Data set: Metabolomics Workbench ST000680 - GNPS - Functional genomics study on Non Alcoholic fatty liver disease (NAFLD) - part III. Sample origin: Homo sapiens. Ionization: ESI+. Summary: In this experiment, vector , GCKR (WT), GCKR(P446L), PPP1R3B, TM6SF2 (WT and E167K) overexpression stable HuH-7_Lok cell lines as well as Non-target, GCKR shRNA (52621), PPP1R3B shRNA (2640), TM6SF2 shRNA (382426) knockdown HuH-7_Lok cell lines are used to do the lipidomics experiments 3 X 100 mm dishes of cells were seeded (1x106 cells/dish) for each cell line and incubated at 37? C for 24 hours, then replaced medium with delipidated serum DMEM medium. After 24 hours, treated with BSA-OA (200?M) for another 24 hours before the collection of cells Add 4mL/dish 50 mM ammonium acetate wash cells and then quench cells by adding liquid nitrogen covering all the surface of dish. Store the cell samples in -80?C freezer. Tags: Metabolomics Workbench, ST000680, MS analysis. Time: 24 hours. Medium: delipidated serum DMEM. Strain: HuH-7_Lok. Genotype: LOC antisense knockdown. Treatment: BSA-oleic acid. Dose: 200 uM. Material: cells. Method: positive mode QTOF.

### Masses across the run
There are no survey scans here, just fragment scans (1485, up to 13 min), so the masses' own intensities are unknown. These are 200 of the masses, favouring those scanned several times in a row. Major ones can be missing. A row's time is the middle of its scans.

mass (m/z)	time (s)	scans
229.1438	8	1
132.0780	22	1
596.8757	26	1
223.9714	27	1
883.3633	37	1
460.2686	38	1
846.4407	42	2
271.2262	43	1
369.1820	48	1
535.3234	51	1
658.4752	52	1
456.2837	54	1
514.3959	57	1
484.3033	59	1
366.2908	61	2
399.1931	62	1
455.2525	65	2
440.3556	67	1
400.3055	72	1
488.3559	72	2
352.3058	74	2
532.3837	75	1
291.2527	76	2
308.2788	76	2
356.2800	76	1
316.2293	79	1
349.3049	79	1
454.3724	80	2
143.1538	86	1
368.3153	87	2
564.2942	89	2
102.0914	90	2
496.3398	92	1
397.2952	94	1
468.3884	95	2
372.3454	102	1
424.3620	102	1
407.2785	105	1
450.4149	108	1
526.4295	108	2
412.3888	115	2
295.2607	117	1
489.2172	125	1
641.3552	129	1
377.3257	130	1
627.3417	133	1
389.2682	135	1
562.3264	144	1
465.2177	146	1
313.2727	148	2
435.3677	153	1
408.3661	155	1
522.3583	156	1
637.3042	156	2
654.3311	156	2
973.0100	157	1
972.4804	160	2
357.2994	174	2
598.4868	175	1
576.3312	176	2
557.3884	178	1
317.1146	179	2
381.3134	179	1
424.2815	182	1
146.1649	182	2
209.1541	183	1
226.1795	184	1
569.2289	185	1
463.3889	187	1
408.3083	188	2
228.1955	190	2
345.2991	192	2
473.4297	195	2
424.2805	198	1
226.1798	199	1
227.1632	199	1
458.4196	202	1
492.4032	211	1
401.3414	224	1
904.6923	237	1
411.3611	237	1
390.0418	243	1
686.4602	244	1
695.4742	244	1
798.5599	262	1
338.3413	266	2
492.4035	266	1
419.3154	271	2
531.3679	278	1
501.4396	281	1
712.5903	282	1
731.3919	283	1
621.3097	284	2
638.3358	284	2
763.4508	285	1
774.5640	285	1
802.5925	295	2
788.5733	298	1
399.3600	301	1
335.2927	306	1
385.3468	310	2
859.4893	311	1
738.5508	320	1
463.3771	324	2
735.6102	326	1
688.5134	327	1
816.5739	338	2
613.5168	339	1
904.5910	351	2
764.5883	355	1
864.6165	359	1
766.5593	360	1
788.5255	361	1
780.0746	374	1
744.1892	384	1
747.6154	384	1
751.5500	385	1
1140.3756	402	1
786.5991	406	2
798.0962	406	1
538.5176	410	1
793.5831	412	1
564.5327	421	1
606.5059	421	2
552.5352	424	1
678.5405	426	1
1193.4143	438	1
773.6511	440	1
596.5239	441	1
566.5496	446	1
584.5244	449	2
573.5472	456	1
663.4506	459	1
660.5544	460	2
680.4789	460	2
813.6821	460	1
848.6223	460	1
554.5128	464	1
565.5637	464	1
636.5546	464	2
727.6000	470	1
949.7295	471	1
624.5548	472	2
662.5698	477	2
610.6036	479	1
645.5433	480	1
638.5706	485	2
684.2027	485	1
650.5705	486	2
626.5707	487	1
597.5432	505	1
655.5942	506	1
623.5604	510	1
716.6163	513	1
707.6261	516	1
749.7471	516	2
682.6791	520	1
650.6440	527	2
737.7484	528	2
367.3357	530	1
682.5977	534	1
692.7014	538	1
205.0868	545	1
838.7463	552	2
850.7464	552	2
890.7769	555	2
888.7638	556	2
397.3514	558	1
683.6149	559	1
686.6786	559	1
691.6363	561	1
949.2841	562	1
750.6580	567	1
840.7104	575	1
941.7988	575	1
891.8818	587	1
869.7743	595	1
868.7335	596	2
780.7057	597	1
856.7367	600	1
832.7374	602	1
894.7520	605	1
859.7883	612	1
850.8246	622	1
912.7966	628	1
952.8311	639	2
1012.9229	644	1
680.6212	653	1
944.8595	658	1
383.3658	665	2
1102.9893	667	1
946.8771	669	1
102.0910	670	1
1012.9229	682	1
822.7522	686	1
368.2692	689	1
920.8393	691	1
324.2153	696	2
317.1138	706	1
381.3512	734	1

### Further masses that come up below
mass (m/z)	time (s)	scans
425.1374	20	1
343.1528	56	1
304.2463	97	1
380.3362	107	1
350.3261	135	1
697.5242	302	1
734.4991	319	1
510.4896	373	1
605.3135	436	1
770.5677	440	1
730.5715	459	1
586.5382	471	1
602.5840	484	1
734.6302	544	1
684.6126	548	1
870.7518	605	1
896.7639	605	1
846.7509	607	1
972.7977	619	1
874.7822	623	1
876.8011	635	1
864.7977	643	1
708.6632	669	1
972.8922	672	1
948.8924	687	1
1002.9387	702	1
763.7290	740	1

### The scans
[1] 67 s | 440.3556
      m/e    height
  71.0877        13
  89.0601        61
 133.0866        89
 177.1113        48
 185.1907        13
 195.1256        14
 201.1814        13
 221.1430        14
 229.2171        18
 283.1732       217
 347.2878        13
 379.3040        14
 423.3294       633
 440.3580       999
Tentatively CCCCCCCCCCOCCOCCOCCOCCOCCOCCO or a related isomer (C22H46O7, [M+NH4]+). Likely class: Organooxygen compounds.
Peak assignments: 440.3580: precursor; 423.3294: C22H47O7+; 177.1113: C8H17O4+; 133.0866: C6H13O3+; 89.0601: C4H9O2+

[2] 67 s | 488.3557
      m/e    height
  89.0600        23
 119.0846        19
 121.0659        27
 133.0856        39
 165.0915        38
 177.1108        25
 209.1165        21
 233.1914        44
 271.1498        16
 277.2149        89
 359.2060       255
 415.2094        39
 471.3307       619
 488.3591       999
[M+NH4]+ of C26H46O7, probably CC(C)(C)CC(C)(C)c1ccc(OCCOCCOCCOCCOCCOCCO)cc1. Likely class: Benzene and substituted derivatives.
Structure candidates for C26H46O7 [M+NH4]+, most likely first: CC(C)(C)CC(C)(C)c1ccc(OCCOCCOCCOCCOCCOCCO)cc1 (0.78); something else (0.22)
Peak assignments: 488.3591: precursor; 471.3307: C26H47O7+; 359.2060: C18H31O7+ (piece *c1ccc(OCCOCCOCCOCCOCCOCCO)cc1); 165.0915: C10H13O2+

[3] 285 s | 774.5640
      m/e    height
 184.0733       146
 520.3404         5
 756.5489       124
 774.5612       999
Likely the lipid PC 34:2;O (C42H80NO9P, [M+H]+).
Peak assignments: 774.5612: precursor; 756.5489: C42H79NO8P+; 184.0733: C5H15NO4P+

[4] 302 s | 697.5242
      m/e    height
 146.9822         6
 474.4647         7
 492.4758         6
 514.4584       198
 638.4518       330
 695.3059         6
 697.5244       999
[M+Na]+ of SM 32:1;O2, C37H75N2O6P.
Peak assignments: 697.5244: precursor; 638.4518: C34H66NNaO6P+; 514.4584: C32H61NNaO2+

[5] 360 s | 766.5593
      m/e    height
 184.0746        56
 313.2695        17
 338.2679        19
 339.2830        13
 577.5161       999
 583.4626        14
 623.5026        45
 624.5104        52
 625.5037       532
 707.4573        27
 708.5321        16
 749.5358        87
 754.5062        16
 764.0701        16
Lipid: PG 34:1 (C40H77O10P, [M+NH4]+).
Peak assignments: 749.5358: C40H78O10P+; 625.5037: C37H69O7+; 624.5104: C37H71NO4P+; 623.5026: C34H72O7P+; 577.5161: C37H69O4+

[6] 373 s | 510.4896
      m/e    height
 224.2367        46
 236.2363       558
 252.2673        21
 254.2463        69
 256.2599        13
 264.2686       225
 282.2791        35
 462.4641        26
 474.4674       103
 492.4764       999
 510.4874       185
Tentatively the lipid Cer 32:1;O2 (C32H63NO3, [M+H]+).
Peak assignments: 510.4874: precursor; 492.4764: C32H62NO2+; 474.4674: C32H60NO+; 264.2686: C18H34N+; 254.2463: C16H32NO+; 236.2363: C16H30N+; 224.2367: C15H30N+

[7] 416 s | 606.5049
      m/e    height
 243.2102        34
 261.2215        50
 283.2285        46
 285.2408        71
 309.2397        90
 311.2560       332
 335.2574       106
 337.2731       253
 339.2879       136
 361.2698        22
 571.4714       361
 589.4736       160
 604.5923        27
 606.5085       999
DG 34:4, C37H64O5, [M+NH4]+; diacylglycerol by its class-specific fragments.
Peak assignments: 606.5085: precursor; 571.4714: C37H63O4+; 339.2879: C21H39O3+; 337.2731: C21H37O3+; 335.2574: C21H35O3+; 285.2408: C17H33O3+; 283.2285: C20H29N+•; 261.2215: C18H29O+; 243.2102: C18H27+

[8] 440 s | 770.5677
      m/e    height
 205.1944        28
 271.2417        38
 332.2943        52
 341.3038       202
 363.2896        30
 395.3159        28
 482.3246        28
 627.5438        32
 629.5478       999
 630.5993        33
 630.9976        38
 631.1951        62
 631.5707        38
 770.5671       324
Level 3: PE 38:3 | C43H80NO8P | [M+H]+.
Peak assignments: 770.5671: precursor; 629.5478: C41H73O4+; 341.3038: C21H41O3+; 332.2943: C22H38NO+

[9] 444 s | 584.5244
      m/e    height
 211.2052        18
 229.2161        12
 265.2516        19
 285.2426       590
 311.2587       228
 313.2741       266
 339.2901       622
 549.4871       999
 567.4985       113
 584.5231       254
Level 3: DG 32:1 | C35H66O5 | [M+NH4]+.
Peak assignments: 584.5231: precursor; 567.4985: C35H67O5+; 549.4871: C35H65O4+; 339.2901: C21H39O3+; 313.2741: C19H37O3+; 311.2587: C19H35O3+; 285.2426: C17H33O3+

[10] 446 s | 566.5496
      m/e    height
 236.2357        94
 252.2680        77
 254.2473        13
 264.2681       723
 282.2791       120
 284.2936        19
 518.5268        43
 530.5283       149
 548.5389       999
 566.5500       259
Level 3: Cer 18:1;O2/18:0 | C36H71NO3 | [M+H]+.
Peak assignments: 566.5500: precursor; 548.5389: C36H70NO2+; 530.5283: C36H68NO+; 518.5268: C35H68NO+; 282.2791: C18H36NO+; 264.2681: C18H34N+; 252.2680: C17H34N+

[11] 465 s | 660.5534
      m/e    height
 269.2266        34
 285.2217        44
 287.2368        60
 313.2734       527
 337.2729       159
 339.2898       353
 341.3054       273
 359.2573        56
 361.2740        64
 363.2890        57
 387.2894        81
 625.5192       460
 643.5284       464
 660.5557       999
Lipid: DG 38:5 (C41H70O5, [M+NH4]+).
Peak assignments: 660.5557: precursor; 643.5284: C41H71O5+; 625.5192: C41H69O4+; 387.2894: C25H39O3+; 363.2890: C23H39O3+; 361.2740: C23H37O3+; 359.2573: C23H35O3+; 341.3054: C21H41O3+; 339.2898: C21H39O3+; 337.2729: C21H37O3+; 313.2734: C19H37O3+; 287.2368: C20H31O+; 285.2217: C20H29O+; 269.2266: C20H29+

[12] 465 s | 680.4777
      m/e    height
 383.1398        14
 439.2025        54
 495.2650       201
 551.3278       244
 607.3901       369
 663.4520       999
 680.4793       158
[M+NH4]+ of C42H63O4P, probably Tris(2,4-di-tert-butylphenyl)phosphate, CC(C)(C)c1ccc(OP(=O)(Oc2ccc(C(C)(C)C)cc2C(C)(C)C)Oc2ccc(C(C)(C)C)cc2C(C)(C)C)c(C(C)(C)C)c1. Likely class: Organic phosphoric acids and derivatives.
Structure candidates for C42H63O4P [M+NH4]+, most likely first: Tris(2,4-di-tert-butylphenyl)phosphate, CC(C)(C)c1ccc(OP(=O)(Oc2ccc(C(C)(C)C)cc2C(C)(C)C)Oc2ccc(C(C)(C)C)cc2C(C)(C)C)c(C(C)(C)C)c1 (0.73); tris(3,5-ditert-butylphenyl) phosphate, CC(C)(C)c1cc(OP(=O)(Oc2cc(C(C)(C)C)cc(C(C)(C)C)c2)Oc2cc(C(C)(C)C)cc(C(C)(C)C)c2)cc(C(C)(C)C)c1 (0.04); something else (0.23)
Peak assignments: 680.4793: precursor; 663.4520: C42H64O4P+; 607.3901: C38H56O4P+; 551.3278: C34H48O4P+; 495.2650: C30H40O4P+; 439.2025: C26H32O4P+

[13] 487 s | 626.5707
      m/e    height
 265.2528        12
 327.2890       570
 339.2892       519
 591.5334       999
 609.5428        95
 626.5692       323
[M+NH4]+ of DG 17:0_18:1, C38H72O5 (rule-based lipid annotation).
Peak assignments: 626.5692: precursor; 609.5428: C38H73O5+; 591.5334: C38H71O4+; 339.2892: C21H39O3+; 327.2890: C20H39O3+

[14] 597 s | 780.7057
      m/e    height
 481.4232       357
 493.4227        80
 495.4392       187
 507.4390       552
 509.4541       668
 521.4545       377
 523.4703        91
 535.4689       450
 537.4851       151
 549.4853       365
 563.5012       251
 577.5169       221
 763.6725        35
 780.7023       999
Level 3: TG 45:1 | C48H90O6 | [M+NH4]+.
Peak assignments: 780.7023: precursor; 577.5169: C37H69O4+; 563.5012: C36H67O4+; 549.4853: C35H65O4+; 537.4851: C34H65O4+; 535.4689: C34H63O4+; 523.4703: C33H63O4+; 521.4545: C33H61O4+; 509.4541: C32H61O4+; 507.4390: C32H59O4+; 495.4392: C31H59O4+; 493.4227: C31H57O4+; 481.4232: C30H57O4+

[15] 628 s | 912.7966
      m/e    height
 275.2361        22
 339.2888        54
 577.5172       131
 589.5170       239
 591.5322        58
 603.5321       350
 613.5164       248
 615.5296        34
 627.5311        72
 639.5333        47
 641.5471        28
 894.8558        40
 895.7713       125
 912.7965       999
Level 3: TG 55:5 | C58H102O6 | [M+NH4]+.
Peak assignments: 912.7965: precursor; 895.7713: C58H103O6+; 641.5471: C42H73O4+; 639.5333: C42H71O4+; 627.5311: C41H71O4+; 613.5164: C40H69O4+; 603.5321: C39H71O4+; 591.5322: C38H71O4+; 589.5170: C38H69O4+; 577.5172: C37H69O4+; 339.2888: C21H39O3+; 275.2361: C19H31O+

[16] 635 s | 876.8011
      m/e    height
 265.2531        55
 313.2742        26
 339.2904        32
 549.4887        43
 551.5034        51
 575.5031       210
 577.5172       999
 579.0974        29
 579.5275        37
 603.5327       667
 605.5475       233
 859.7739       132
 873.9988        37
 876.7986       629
Lipid: TG 52:2 (C55H102O6, [M+NH4]+).
Peak assignments: 876.7986: precursor; 859.7739: C55H103O6+; 605.5475: C39H73O4+; 603.5327: C39H71O4+; 577.5172: C37H69O4+; 575.5031: C37H67O4+; 551.5034: C35H67O4+; 549.4887: C35H65O4+; 265.2531: C18H33O+

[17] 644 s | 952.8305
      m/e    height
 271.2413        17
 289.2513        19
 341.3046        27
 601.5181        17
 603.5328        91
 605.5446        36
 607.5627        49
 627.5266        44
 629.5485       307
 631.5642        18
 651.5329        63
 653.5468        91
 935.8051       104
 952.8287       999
triacylglycerol; TG 58:6; C61H106O6; [M+NH4]+.
Peak assignments: 952.8287: precursor; 935.8051: C61H107O6+; 653.5468: C43H73O4+; 651.5329: C43H71O4+; 631.5642: C41H75O4+; 629.5485: C41H73O4+; 607.5627: C39H75O4+; 603.5328: C39H71O4+; 601.5181: C39H69O4+; 341.3046: C21H41O3+; 289.2513: C20H33O+; 271.2413: C20H31+

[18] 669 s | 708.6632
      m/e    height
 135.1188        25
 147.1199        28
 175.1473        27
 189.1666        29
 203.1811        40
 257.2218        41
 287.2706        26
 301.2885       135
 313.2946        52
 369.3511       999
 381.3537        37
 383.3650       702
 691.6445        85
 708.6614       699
CE 21:2, C48H82O2, [M+NH4]+; cholesteryl ester by its class-specific fragments.
Peak assignments: 708.6614: precursor; 383.3650: C28H47+; 369.3511: C27H45+; 301.2885: C22H37+

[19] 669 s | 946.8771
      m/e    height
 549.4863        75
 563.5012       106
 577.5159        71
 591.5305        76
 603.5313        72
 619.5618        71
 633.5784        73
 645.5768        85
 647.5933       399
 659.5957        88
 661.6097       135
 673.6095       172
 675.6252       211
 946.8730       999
Lipid: TG 57:2 (C60H112O6, [M+NH4]+).
Peak assignments: 946.8730: precursor; 675.6252: C44H83O4+; 673.6095: C44H81O4+; 661.6097: C43H81O4+; 659.5957: C43H79O4+; 647.5933: C42H79O4+; 633.5784: C41H77O4+; 603.5313: C39H71O4+; 577.5159: C37H69O4+; 563.5012: C36H67O4+; 549.4863: C35H65O4+

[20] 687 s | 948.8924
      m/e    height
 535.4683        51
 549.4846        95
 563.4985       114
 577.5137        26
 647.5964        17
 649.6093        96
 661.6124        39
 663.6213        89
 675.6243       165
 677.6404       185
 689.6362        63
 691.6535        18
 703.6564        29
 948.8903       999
Lipid: TG 57:1 (C60H114O6, [M+NH4]+). Sum composition; the individual chains are not resolved.
Peak assignments: 948.8903: precursor; 703.6564: C46H87O4+; 677.6404: C44H85O4+; 675.6243: C44H83O4+; 661.6124: C43H81O4+; 649.6093: C42H81O4+; 647.5964: C42H79O4+; 549.4846: C35H65O4+

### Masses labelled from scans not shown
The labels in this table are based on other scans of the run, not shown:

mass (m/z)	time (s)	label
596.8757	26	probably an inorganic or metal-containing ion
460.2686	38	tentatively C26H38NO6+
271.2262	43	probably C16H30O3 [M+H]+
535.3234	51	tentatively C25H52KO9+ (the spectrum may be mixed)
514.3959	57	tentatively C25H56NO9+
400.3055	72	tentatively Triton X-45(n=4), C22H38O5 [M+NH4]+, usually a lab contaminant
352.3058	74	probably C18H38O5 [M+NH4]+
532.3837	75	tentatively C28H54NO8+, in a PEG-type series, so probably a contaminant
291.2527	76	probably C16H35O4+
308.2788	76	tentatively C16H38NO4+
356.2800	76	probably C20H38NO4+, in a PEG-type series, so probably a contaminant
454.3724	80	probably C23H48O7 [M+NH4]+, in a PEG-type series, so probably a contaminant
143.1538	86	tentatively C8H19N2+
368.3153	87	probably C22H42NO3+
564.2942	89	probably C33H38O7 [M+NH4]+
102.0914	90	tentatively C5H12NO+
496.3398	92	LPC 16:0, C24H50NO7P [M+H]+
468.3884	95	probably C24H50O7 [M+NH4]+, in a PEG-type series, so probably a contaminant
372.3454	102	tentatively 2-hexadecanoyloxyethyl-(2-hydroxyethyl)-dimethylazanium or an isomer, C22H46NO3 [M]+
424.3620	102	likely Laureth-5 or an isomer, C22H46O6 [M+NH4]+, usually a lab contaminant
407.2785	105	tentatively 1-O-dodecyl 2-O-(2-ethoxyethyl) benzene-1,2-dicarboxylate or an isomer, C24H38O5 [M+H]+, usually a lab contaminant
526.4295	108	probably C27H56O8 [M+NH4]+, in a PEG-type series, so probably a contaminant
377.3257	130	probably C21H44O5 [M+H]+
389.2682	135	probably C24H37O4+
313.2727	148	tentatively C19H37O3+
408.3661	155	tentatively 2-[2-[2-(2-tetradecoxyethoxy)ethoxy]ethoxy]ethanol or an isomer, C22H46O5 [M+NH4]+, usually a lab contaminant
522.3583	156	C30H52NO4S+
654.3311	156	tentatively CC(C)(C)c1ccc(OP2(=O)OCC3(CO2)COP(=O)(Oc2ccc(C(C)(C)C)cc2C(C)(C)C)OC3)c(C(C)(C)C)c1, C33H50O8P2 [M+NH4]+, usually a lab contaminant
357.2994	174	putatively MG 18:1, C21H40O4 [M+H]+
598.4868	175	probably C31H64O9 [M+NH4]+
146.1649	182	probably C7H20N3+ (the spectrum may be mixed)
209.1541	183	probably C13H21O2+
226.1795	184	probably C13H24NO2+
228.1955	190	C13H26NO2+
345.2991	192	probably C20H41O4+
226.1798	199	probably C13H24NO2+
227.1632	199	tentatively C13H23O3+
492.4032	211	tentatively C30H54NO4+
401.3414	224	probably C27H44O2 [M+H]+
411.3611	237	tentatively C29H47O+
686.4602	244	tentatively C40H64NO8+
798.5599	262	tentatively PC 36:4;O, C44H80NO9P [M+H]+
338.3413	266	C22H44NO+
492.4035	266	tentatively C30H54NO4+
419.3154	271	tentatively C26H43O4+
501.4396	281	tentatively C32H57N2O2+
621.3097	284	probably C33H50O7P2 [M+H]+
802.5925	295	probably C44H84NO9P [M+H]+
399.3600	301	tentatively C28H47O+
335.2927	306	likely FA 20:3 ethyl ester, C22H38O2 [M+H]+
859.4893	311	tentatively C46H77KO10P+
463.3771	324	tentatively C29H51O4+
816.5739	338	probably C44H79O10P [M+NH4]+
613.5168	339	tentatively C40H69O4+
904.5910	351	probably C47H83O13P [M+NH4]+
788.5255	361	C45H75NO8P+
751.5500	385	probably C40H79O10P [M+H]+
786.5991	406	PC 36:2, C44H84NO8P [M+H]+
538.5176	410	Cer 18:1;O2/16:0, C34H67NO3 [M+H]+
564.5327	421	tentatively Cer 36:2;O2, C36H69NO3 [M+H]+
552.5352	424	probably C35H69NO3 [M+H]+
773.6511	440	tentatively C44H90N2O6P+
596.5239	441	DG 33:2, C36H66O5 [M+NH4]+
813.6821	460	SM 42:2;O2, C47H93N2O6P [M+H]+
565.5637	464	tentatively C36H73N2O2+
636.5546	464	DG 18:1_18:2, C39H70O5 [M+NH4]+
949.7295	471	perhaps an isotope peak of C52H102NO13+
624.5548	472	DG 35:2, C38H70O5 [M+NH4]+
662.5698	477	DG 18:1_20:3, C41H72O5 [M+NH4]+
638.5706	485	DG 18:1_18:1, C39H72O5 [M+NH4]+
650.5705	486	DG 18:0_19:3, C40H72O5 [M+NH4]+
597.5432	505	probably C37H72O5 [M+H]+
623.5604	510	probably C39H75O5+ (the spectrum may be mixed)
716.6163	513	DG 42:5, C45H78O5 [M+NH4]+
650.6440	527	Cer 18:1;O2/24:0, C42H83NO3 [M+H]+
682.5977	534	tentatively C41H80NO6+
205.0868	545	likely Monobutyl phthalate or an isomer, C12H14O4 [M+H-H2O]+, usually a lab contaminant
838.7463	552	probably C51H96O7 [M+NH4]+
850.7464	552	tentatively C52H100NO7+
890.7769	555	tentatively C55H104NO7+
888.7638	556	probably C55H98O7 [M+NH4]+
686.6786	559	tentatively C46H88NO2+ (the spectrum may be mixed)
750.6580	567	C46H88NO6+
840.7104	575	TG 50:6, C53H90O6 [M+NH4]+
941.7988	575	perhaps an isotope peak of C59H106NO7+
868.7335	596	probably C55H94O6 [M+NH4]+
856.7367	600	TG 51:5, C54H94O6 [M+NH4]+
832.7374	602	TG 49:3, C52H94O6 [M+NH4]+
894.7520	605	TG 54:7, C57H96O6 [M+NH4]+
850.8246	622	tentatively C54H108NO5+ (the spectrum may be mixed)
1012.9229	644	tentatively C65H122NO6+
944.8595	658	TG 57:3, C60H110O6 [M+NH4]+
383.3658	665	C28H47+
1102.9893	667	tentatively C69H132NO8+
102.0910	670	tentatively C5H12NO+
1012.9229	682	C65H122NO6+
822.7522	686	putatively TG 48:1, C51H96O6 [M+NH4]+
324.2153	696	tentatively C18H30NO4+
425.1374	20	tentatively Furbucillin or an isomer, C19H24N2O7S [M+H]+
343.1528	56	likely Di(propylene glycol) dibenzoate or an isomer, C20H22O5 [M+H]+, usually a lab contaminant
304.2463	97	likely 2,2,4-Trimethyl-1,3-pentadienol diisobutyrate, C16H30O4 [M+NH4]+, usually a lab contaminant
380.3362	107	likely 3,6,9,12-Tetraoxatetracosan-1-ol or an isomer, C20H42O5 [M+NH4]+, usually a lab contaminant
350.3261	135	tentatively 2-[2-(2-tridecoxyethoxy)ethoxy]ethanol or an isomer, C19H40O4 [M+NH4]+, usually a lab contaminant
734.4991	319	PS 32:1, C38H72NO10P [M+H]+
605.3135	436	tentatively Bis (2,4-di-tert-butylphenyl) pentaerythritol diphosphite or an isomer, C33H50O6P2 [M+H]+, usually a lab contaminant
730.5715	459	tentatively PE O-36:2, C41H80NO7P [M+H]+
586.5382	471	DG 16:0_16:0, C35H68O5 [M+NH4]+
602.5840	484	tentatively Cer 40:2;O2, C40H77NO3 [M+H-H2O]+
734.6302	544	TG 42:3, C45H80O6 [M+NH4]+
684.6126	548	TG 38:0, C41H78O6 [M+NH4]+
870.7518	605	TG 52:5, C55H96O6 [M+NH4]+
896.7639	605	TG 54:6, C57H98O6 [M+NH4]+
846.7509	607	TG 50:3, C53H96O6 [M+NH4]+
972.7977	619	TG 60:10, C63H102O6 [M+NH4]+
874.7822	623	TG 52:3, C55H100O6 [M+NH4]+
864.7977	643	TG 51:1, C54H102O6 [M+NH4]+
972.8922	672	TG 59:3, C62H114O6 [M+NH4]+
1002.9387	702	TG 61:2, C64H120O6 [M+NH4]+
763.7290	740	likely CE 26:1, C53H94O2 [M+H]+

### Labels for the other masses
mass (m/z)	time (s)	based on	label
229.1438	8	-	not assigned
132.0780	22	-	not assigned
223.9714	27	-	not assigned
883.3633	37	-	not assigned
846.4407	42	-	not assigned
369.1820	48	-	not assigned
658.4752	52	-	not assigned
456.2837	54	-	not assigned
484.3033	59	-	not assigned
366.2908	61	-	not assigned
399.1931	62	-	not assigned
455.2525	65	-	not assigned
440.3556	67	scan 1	tentatively CCCCCCCCCCOCCOCCOCCOCCOCCOCCO or an isomer, C22H46O7 [M+NH4]+, usually a lab contaminant
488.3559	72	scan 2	likely CC(C)(C)CC(C)(C)c1ccc(OCCOCCOCCOCCOCCOCCO)cc1, C26H46O7 [M+NH4]+, usually a lab contaminant
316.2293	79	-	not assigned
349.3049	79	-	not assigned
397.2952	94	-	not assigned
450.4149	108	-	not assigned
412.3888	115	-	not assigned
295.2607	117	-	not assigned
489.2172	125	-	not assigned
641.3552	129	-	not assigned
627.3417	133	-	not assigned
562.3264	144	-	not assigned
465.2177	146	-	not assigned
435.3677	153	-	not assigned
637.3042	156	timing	probably [M+H]+ of the molecule that gives 654.3311 (C33H50O8P2), usually a lab contaminant
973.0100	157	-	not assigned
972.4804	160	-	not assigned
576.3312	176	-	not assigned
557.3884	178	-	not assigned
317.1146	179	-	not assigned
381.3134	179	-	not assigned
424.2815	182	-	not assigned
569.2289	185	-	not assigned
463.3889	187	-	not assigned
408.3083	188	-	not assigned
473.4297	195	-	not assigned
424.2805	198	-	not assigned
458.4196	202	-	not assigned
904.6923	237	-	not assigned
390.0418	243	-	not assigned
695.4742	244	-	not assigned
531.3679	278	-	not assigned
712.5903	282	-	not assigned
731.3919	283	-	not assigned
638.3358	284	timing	probably [M+NH4]+ of the molecule that gives 621.3097 (C33H50O7P2)
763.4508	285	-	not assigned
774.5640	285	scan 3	likely PC 34:2;O, C42H80NO9P [M+H]+
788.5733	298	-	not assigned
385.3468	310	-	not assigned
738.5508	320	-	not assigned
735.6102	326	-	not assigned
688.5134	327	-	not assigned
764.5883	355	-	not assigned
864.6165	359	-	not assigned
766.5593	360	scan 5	PG 34:1 or its isomer BMP, C40H77O10P [M+NH4]+
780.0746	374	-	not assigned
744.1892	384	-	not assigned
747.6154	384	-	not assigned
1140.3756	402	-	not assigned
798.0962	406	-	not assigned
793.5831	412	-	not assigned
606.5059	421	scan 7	DG 34:4, C37H64O5 [M+NH4]+
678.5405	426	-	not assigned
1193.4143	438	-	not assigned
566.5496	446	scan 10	Cer 18:1;O2/18:0, C36H71NO3 [M+H]+
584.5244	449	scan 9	DG 32:1, C35H66O5 [M+NH4]+
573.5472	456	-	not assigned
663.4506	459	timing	probably [M+H]+ of the molecule that gives 680.4789 (likely Tris(2,4-di-tert-butylphenyl)phosphate), usually a lab contaminant
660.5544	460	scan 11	DG 38:5, C41H70O5 [M+NH4]+
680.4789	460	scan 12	likely Tris(2,4-di-tert-butylphenyl)phosphate, C42H63O4P [M+NH4]+, usually a lab contaminant
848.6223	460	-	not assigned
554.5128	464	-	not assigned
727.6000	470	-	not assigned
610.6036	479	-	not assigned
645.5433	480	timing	probably [M+H]+ of the molecule that gives 662.5698 (DG 18:1_20:3)
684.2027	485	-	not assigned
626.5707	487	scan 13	DG 17:0_18:1, C38H72O5 [M+NH4]+
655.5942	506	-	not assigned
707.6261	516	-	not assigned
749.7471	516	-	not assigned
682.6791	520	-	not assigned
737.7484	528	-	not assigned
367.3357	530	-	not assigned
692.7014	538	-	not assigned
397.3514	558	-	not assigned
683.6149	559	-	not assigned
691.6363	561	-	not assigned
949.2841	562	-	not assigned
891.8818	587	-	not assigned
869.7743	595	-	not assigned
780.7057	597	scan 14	TG 45:1, C48H90O6 [M+NH4]+
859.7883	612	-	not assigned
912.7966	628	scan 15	TG 55:5, C58H102O6 [M+NH4]+
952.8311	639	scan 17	TG 58:6, C61H106O6 [M+NH4]+
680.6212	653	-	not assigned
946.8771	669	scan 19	TG 57:2, C60H112O6 [M+NH4]+
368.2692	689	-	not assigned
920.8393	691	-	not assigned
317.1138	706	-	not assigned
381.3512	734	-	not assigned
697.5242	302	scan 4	SM 32:1;O2, C37H75N2O6P [M+Na]+
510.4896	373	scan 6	tentatively Cer 32:1;O2, C32H63NO3 [M+H]+
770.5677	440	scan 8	PE 38:3, C43H80NO8P [M+H]+
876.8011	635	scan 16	TG 52:2, C55H102O6 [M+NH4]+
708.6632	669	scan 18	CE 21:2, C48H82O2 [M+NH4]+
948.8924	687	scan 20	TG 57:1, C60H114O6 [M+NH4]+

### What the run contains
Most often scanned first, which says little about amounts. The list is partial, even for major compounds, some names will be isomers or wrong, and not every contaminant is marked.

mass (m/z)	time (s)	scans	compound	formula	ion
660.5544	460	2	DG 38:5	C41H70O5	[M+NH4]+
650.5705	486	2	DG 18:0_19:3	C40H72O5	[M+NH4]+
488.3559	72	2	likely CC(C)(C)CC(C)(C)c1ccc(OCCOCCOCCOCCOCCOCCO)cc1, usually a lab contaminant	C26H46O7	[M+NH4]+
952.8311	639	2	TG 58:6	C61H106O6	[M+NH4]+
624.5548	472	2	DG 35:2	C38H70O5	[M+NH4]+
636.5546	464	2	DG 18:1_18:2	C39H70O5	[M+NH4]+
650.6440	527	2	Cer 18:1;O2/24:0	C42H83NO3	[M+H]+
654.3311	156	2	tentatively CC(C)(C)c1ccc(OP2(=O)OCC3(CO2)COP(=O)(Oc2ccc(C(C)(C)C)cc2C(C)(C)C)OC3)c(C(C)(C)C)c1, usually a lab contaminant	C33H50O8P2	[M+NH4]+
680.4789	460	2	likely Tris(2,4-di-tert-butylphenyl)phosphate, usually a lab contaminant	C42H63O4P	[M+NH4]+
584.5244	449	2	DG 32:1	C35H66O5	[M+NH4]+
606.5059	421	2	DG 34:4	C37H64O5	[M+NH4]+
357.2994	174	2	putatively MG 18:1	C21H40O4	[M+H]+
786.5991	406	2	PC 36:2	C44H84NO8P	[M+H]+
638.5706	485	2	DG 18:1_18:1	C39H72O5	[M+NH4]+
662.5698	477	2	DG 18:1_20:3	C41H72O5	[M+NH4]+
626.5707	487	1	DG 17:0_18:1	C38H72O5	[M+NH4]+
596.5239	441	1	DG 33:2	C36H66O5	[M+NH4]+
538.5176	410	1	Cer 18:1;O2/16:0	C34H67NO3	[M+H]+
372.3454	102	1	tentatively 2-hexadecanoyloxyethyl-(2-hydroxyethyl)-dimethylazanium or an isomer	C22H46NO3	[M]+
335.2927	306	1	likely FA 20:3 ethyl ester	C22H38O2	[M+H]+
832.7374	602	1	TG 49:3	C52H94O6	[M+NH4]+
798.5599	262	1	tentatively PC 36:4;O	C44H80NO9P	[M+H]+
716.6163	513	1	DG 42:5	C45H78O5	[M+NH4]+
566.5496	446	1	Cer 18:1;O2/18:0	C36H71NO3	[M+H]+
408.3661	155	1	tentatively 2-[2-[2-(2-tetradecoxyethoxy)ethoxy]ethoxy]ethanol or an isomer, usually a lab contaminant	C22H46O5	[M+NH4]+
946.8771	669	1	TG 57:2	C60H112O6	[M+NH4]+
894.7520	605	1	TG 54:7	C57H96O6	[M+NH4]+
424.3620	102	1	likely Laureth-5 or an isomer, usually a lab contaminant	C22H46O6	[M+NH4]+
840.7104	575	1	TG 50:6	C53H90O6	[M+NH4]+
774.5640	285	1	likely PC 34:2;O	C42H80NO9P	[M+H]+
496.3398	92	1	LPC 16:0	C24H50NO7P	[M+H]+
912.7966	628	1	TG 55:5	C58H102O6	[M+NH4]+
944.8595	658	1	TG 57:3	C60H110O6	[M+NH4]+
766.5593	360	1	PG 34:1 or its isomer BMP	C40H77O10P	[M+NH4]+
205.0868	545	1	likely Monobutyl phthalate or an isomer, usually a lab contaminant	C12H14O4	[M+H-H2O]+
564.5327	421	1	tentatively Cer 36:2;O2	C36H69NO3	[M+H]+
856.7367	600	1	TG 51:5	C54H94O6	[M+NH4]+
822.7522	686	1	putatively TG 48:1	C51H96O6	[M+NH4]+
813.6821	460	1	SM 42:2;O2	C47H93N2O6P	[M+H]+
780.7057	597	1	TG 45:1	C48H90O6	[M+NH4]+
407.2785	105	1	tentatively 1-O-dodecyl 2-O-(2-ethoxyethyl) benzene-1,2-dicarboxylate or an isomer, usually a lab contaminant	C24H38O5	[M+H]+
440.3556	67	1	tentatively CCCCCCCCCCOCCOCCOCCOCCOCCOCCO or an isomer, usually a lab contaminant	C22H46O7	[M+NH4]+
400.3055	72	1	tentatively Triton X-45(n=4), usually a lab contaminant	C22H38O5	[M+NH4]+
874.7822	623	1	TG 52:3	C55H100O6	[M+NH4]+
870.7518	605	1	TG 52:5	C55H96O6	[M+NH4]+
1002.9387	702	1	TG 61:2	C64H120O6	[M+NH4]+
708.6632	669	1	CE 21:2	C48H82O2	[M+NH4]+
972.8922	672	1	TG 59:3	C62H114O6	[M+NH4]+
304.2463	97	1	likely 2,2,4-Trimethyl-1,3-pentadienol diisobutyrate, usually a lab contaminant	C16H30O4	[M+NH4]+
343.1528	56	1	likely Di(propylene glycol) dibenzoate or an isomer, usually a lab contaminant	C20H22O5	[M+H]+
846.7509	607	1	TG 50:3	C53H96O6	[M+NH4]+
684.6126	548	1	TG 38:0	C41H78O6	[M+NH4]+
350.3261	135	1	tentatively 2-[2-(2-tridecoxyethoxy)ethoxy]ethanol or an isomer, usually a lab contaminant	C19H40O4	[M+NH4]+
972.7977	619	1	TG 60:10	C63H102O6	[M+NH4]+
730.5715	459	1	tentatively PE O-36:2	C41H80NO7P	[M+H]+
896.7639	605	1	TG 54:6	C57H98O6	[M+NH4]+
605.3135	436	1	tentatively Bis (2,4-di-tert-butylphenyl) pentaerythritol diphosphite or an isomer, usually a lab contaminant	C33H50O6P2	[M+H]+
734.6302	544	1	TG 42:3	C45H80O6	[M+NH4]+
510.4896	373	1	tentatively Cer 32:1;O2	C32H63NO3	[M+H]+
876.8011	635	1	TG 52:2	C55H102O6	[M+NH4]+
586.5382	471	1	DG 16:0_16:0	C35H68O5	[M+NH4]+
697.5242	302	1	SM 32:1;O2	C37H75N2O6P	[M+Na]+
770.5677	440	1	PE 38:3	C43H80NO8P	[M+H]+
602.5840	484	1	tentatively Cer 40:2;O2	C40H77NO3	[M+H-H2O]+
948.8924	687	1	TG 57:1	C60H114O6	[M+NH4]+
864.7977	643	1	TG 51:1	C54H102O6	[M+NH4]+
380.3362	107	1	likely 3,6,9,12-Tetraoxatetracosan-1-ol or an isomer, usually a lab contaminant	C20H42O5	[M+NH4]+
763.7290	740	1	likely CE 26:1	C53H94O2	[M+H]+
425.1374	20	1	tentatively Furbucillin or an isomer	C19H24N2O7S	[M+H]+
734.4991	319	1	PS 32:1	C38H72NO10P	[M+H]+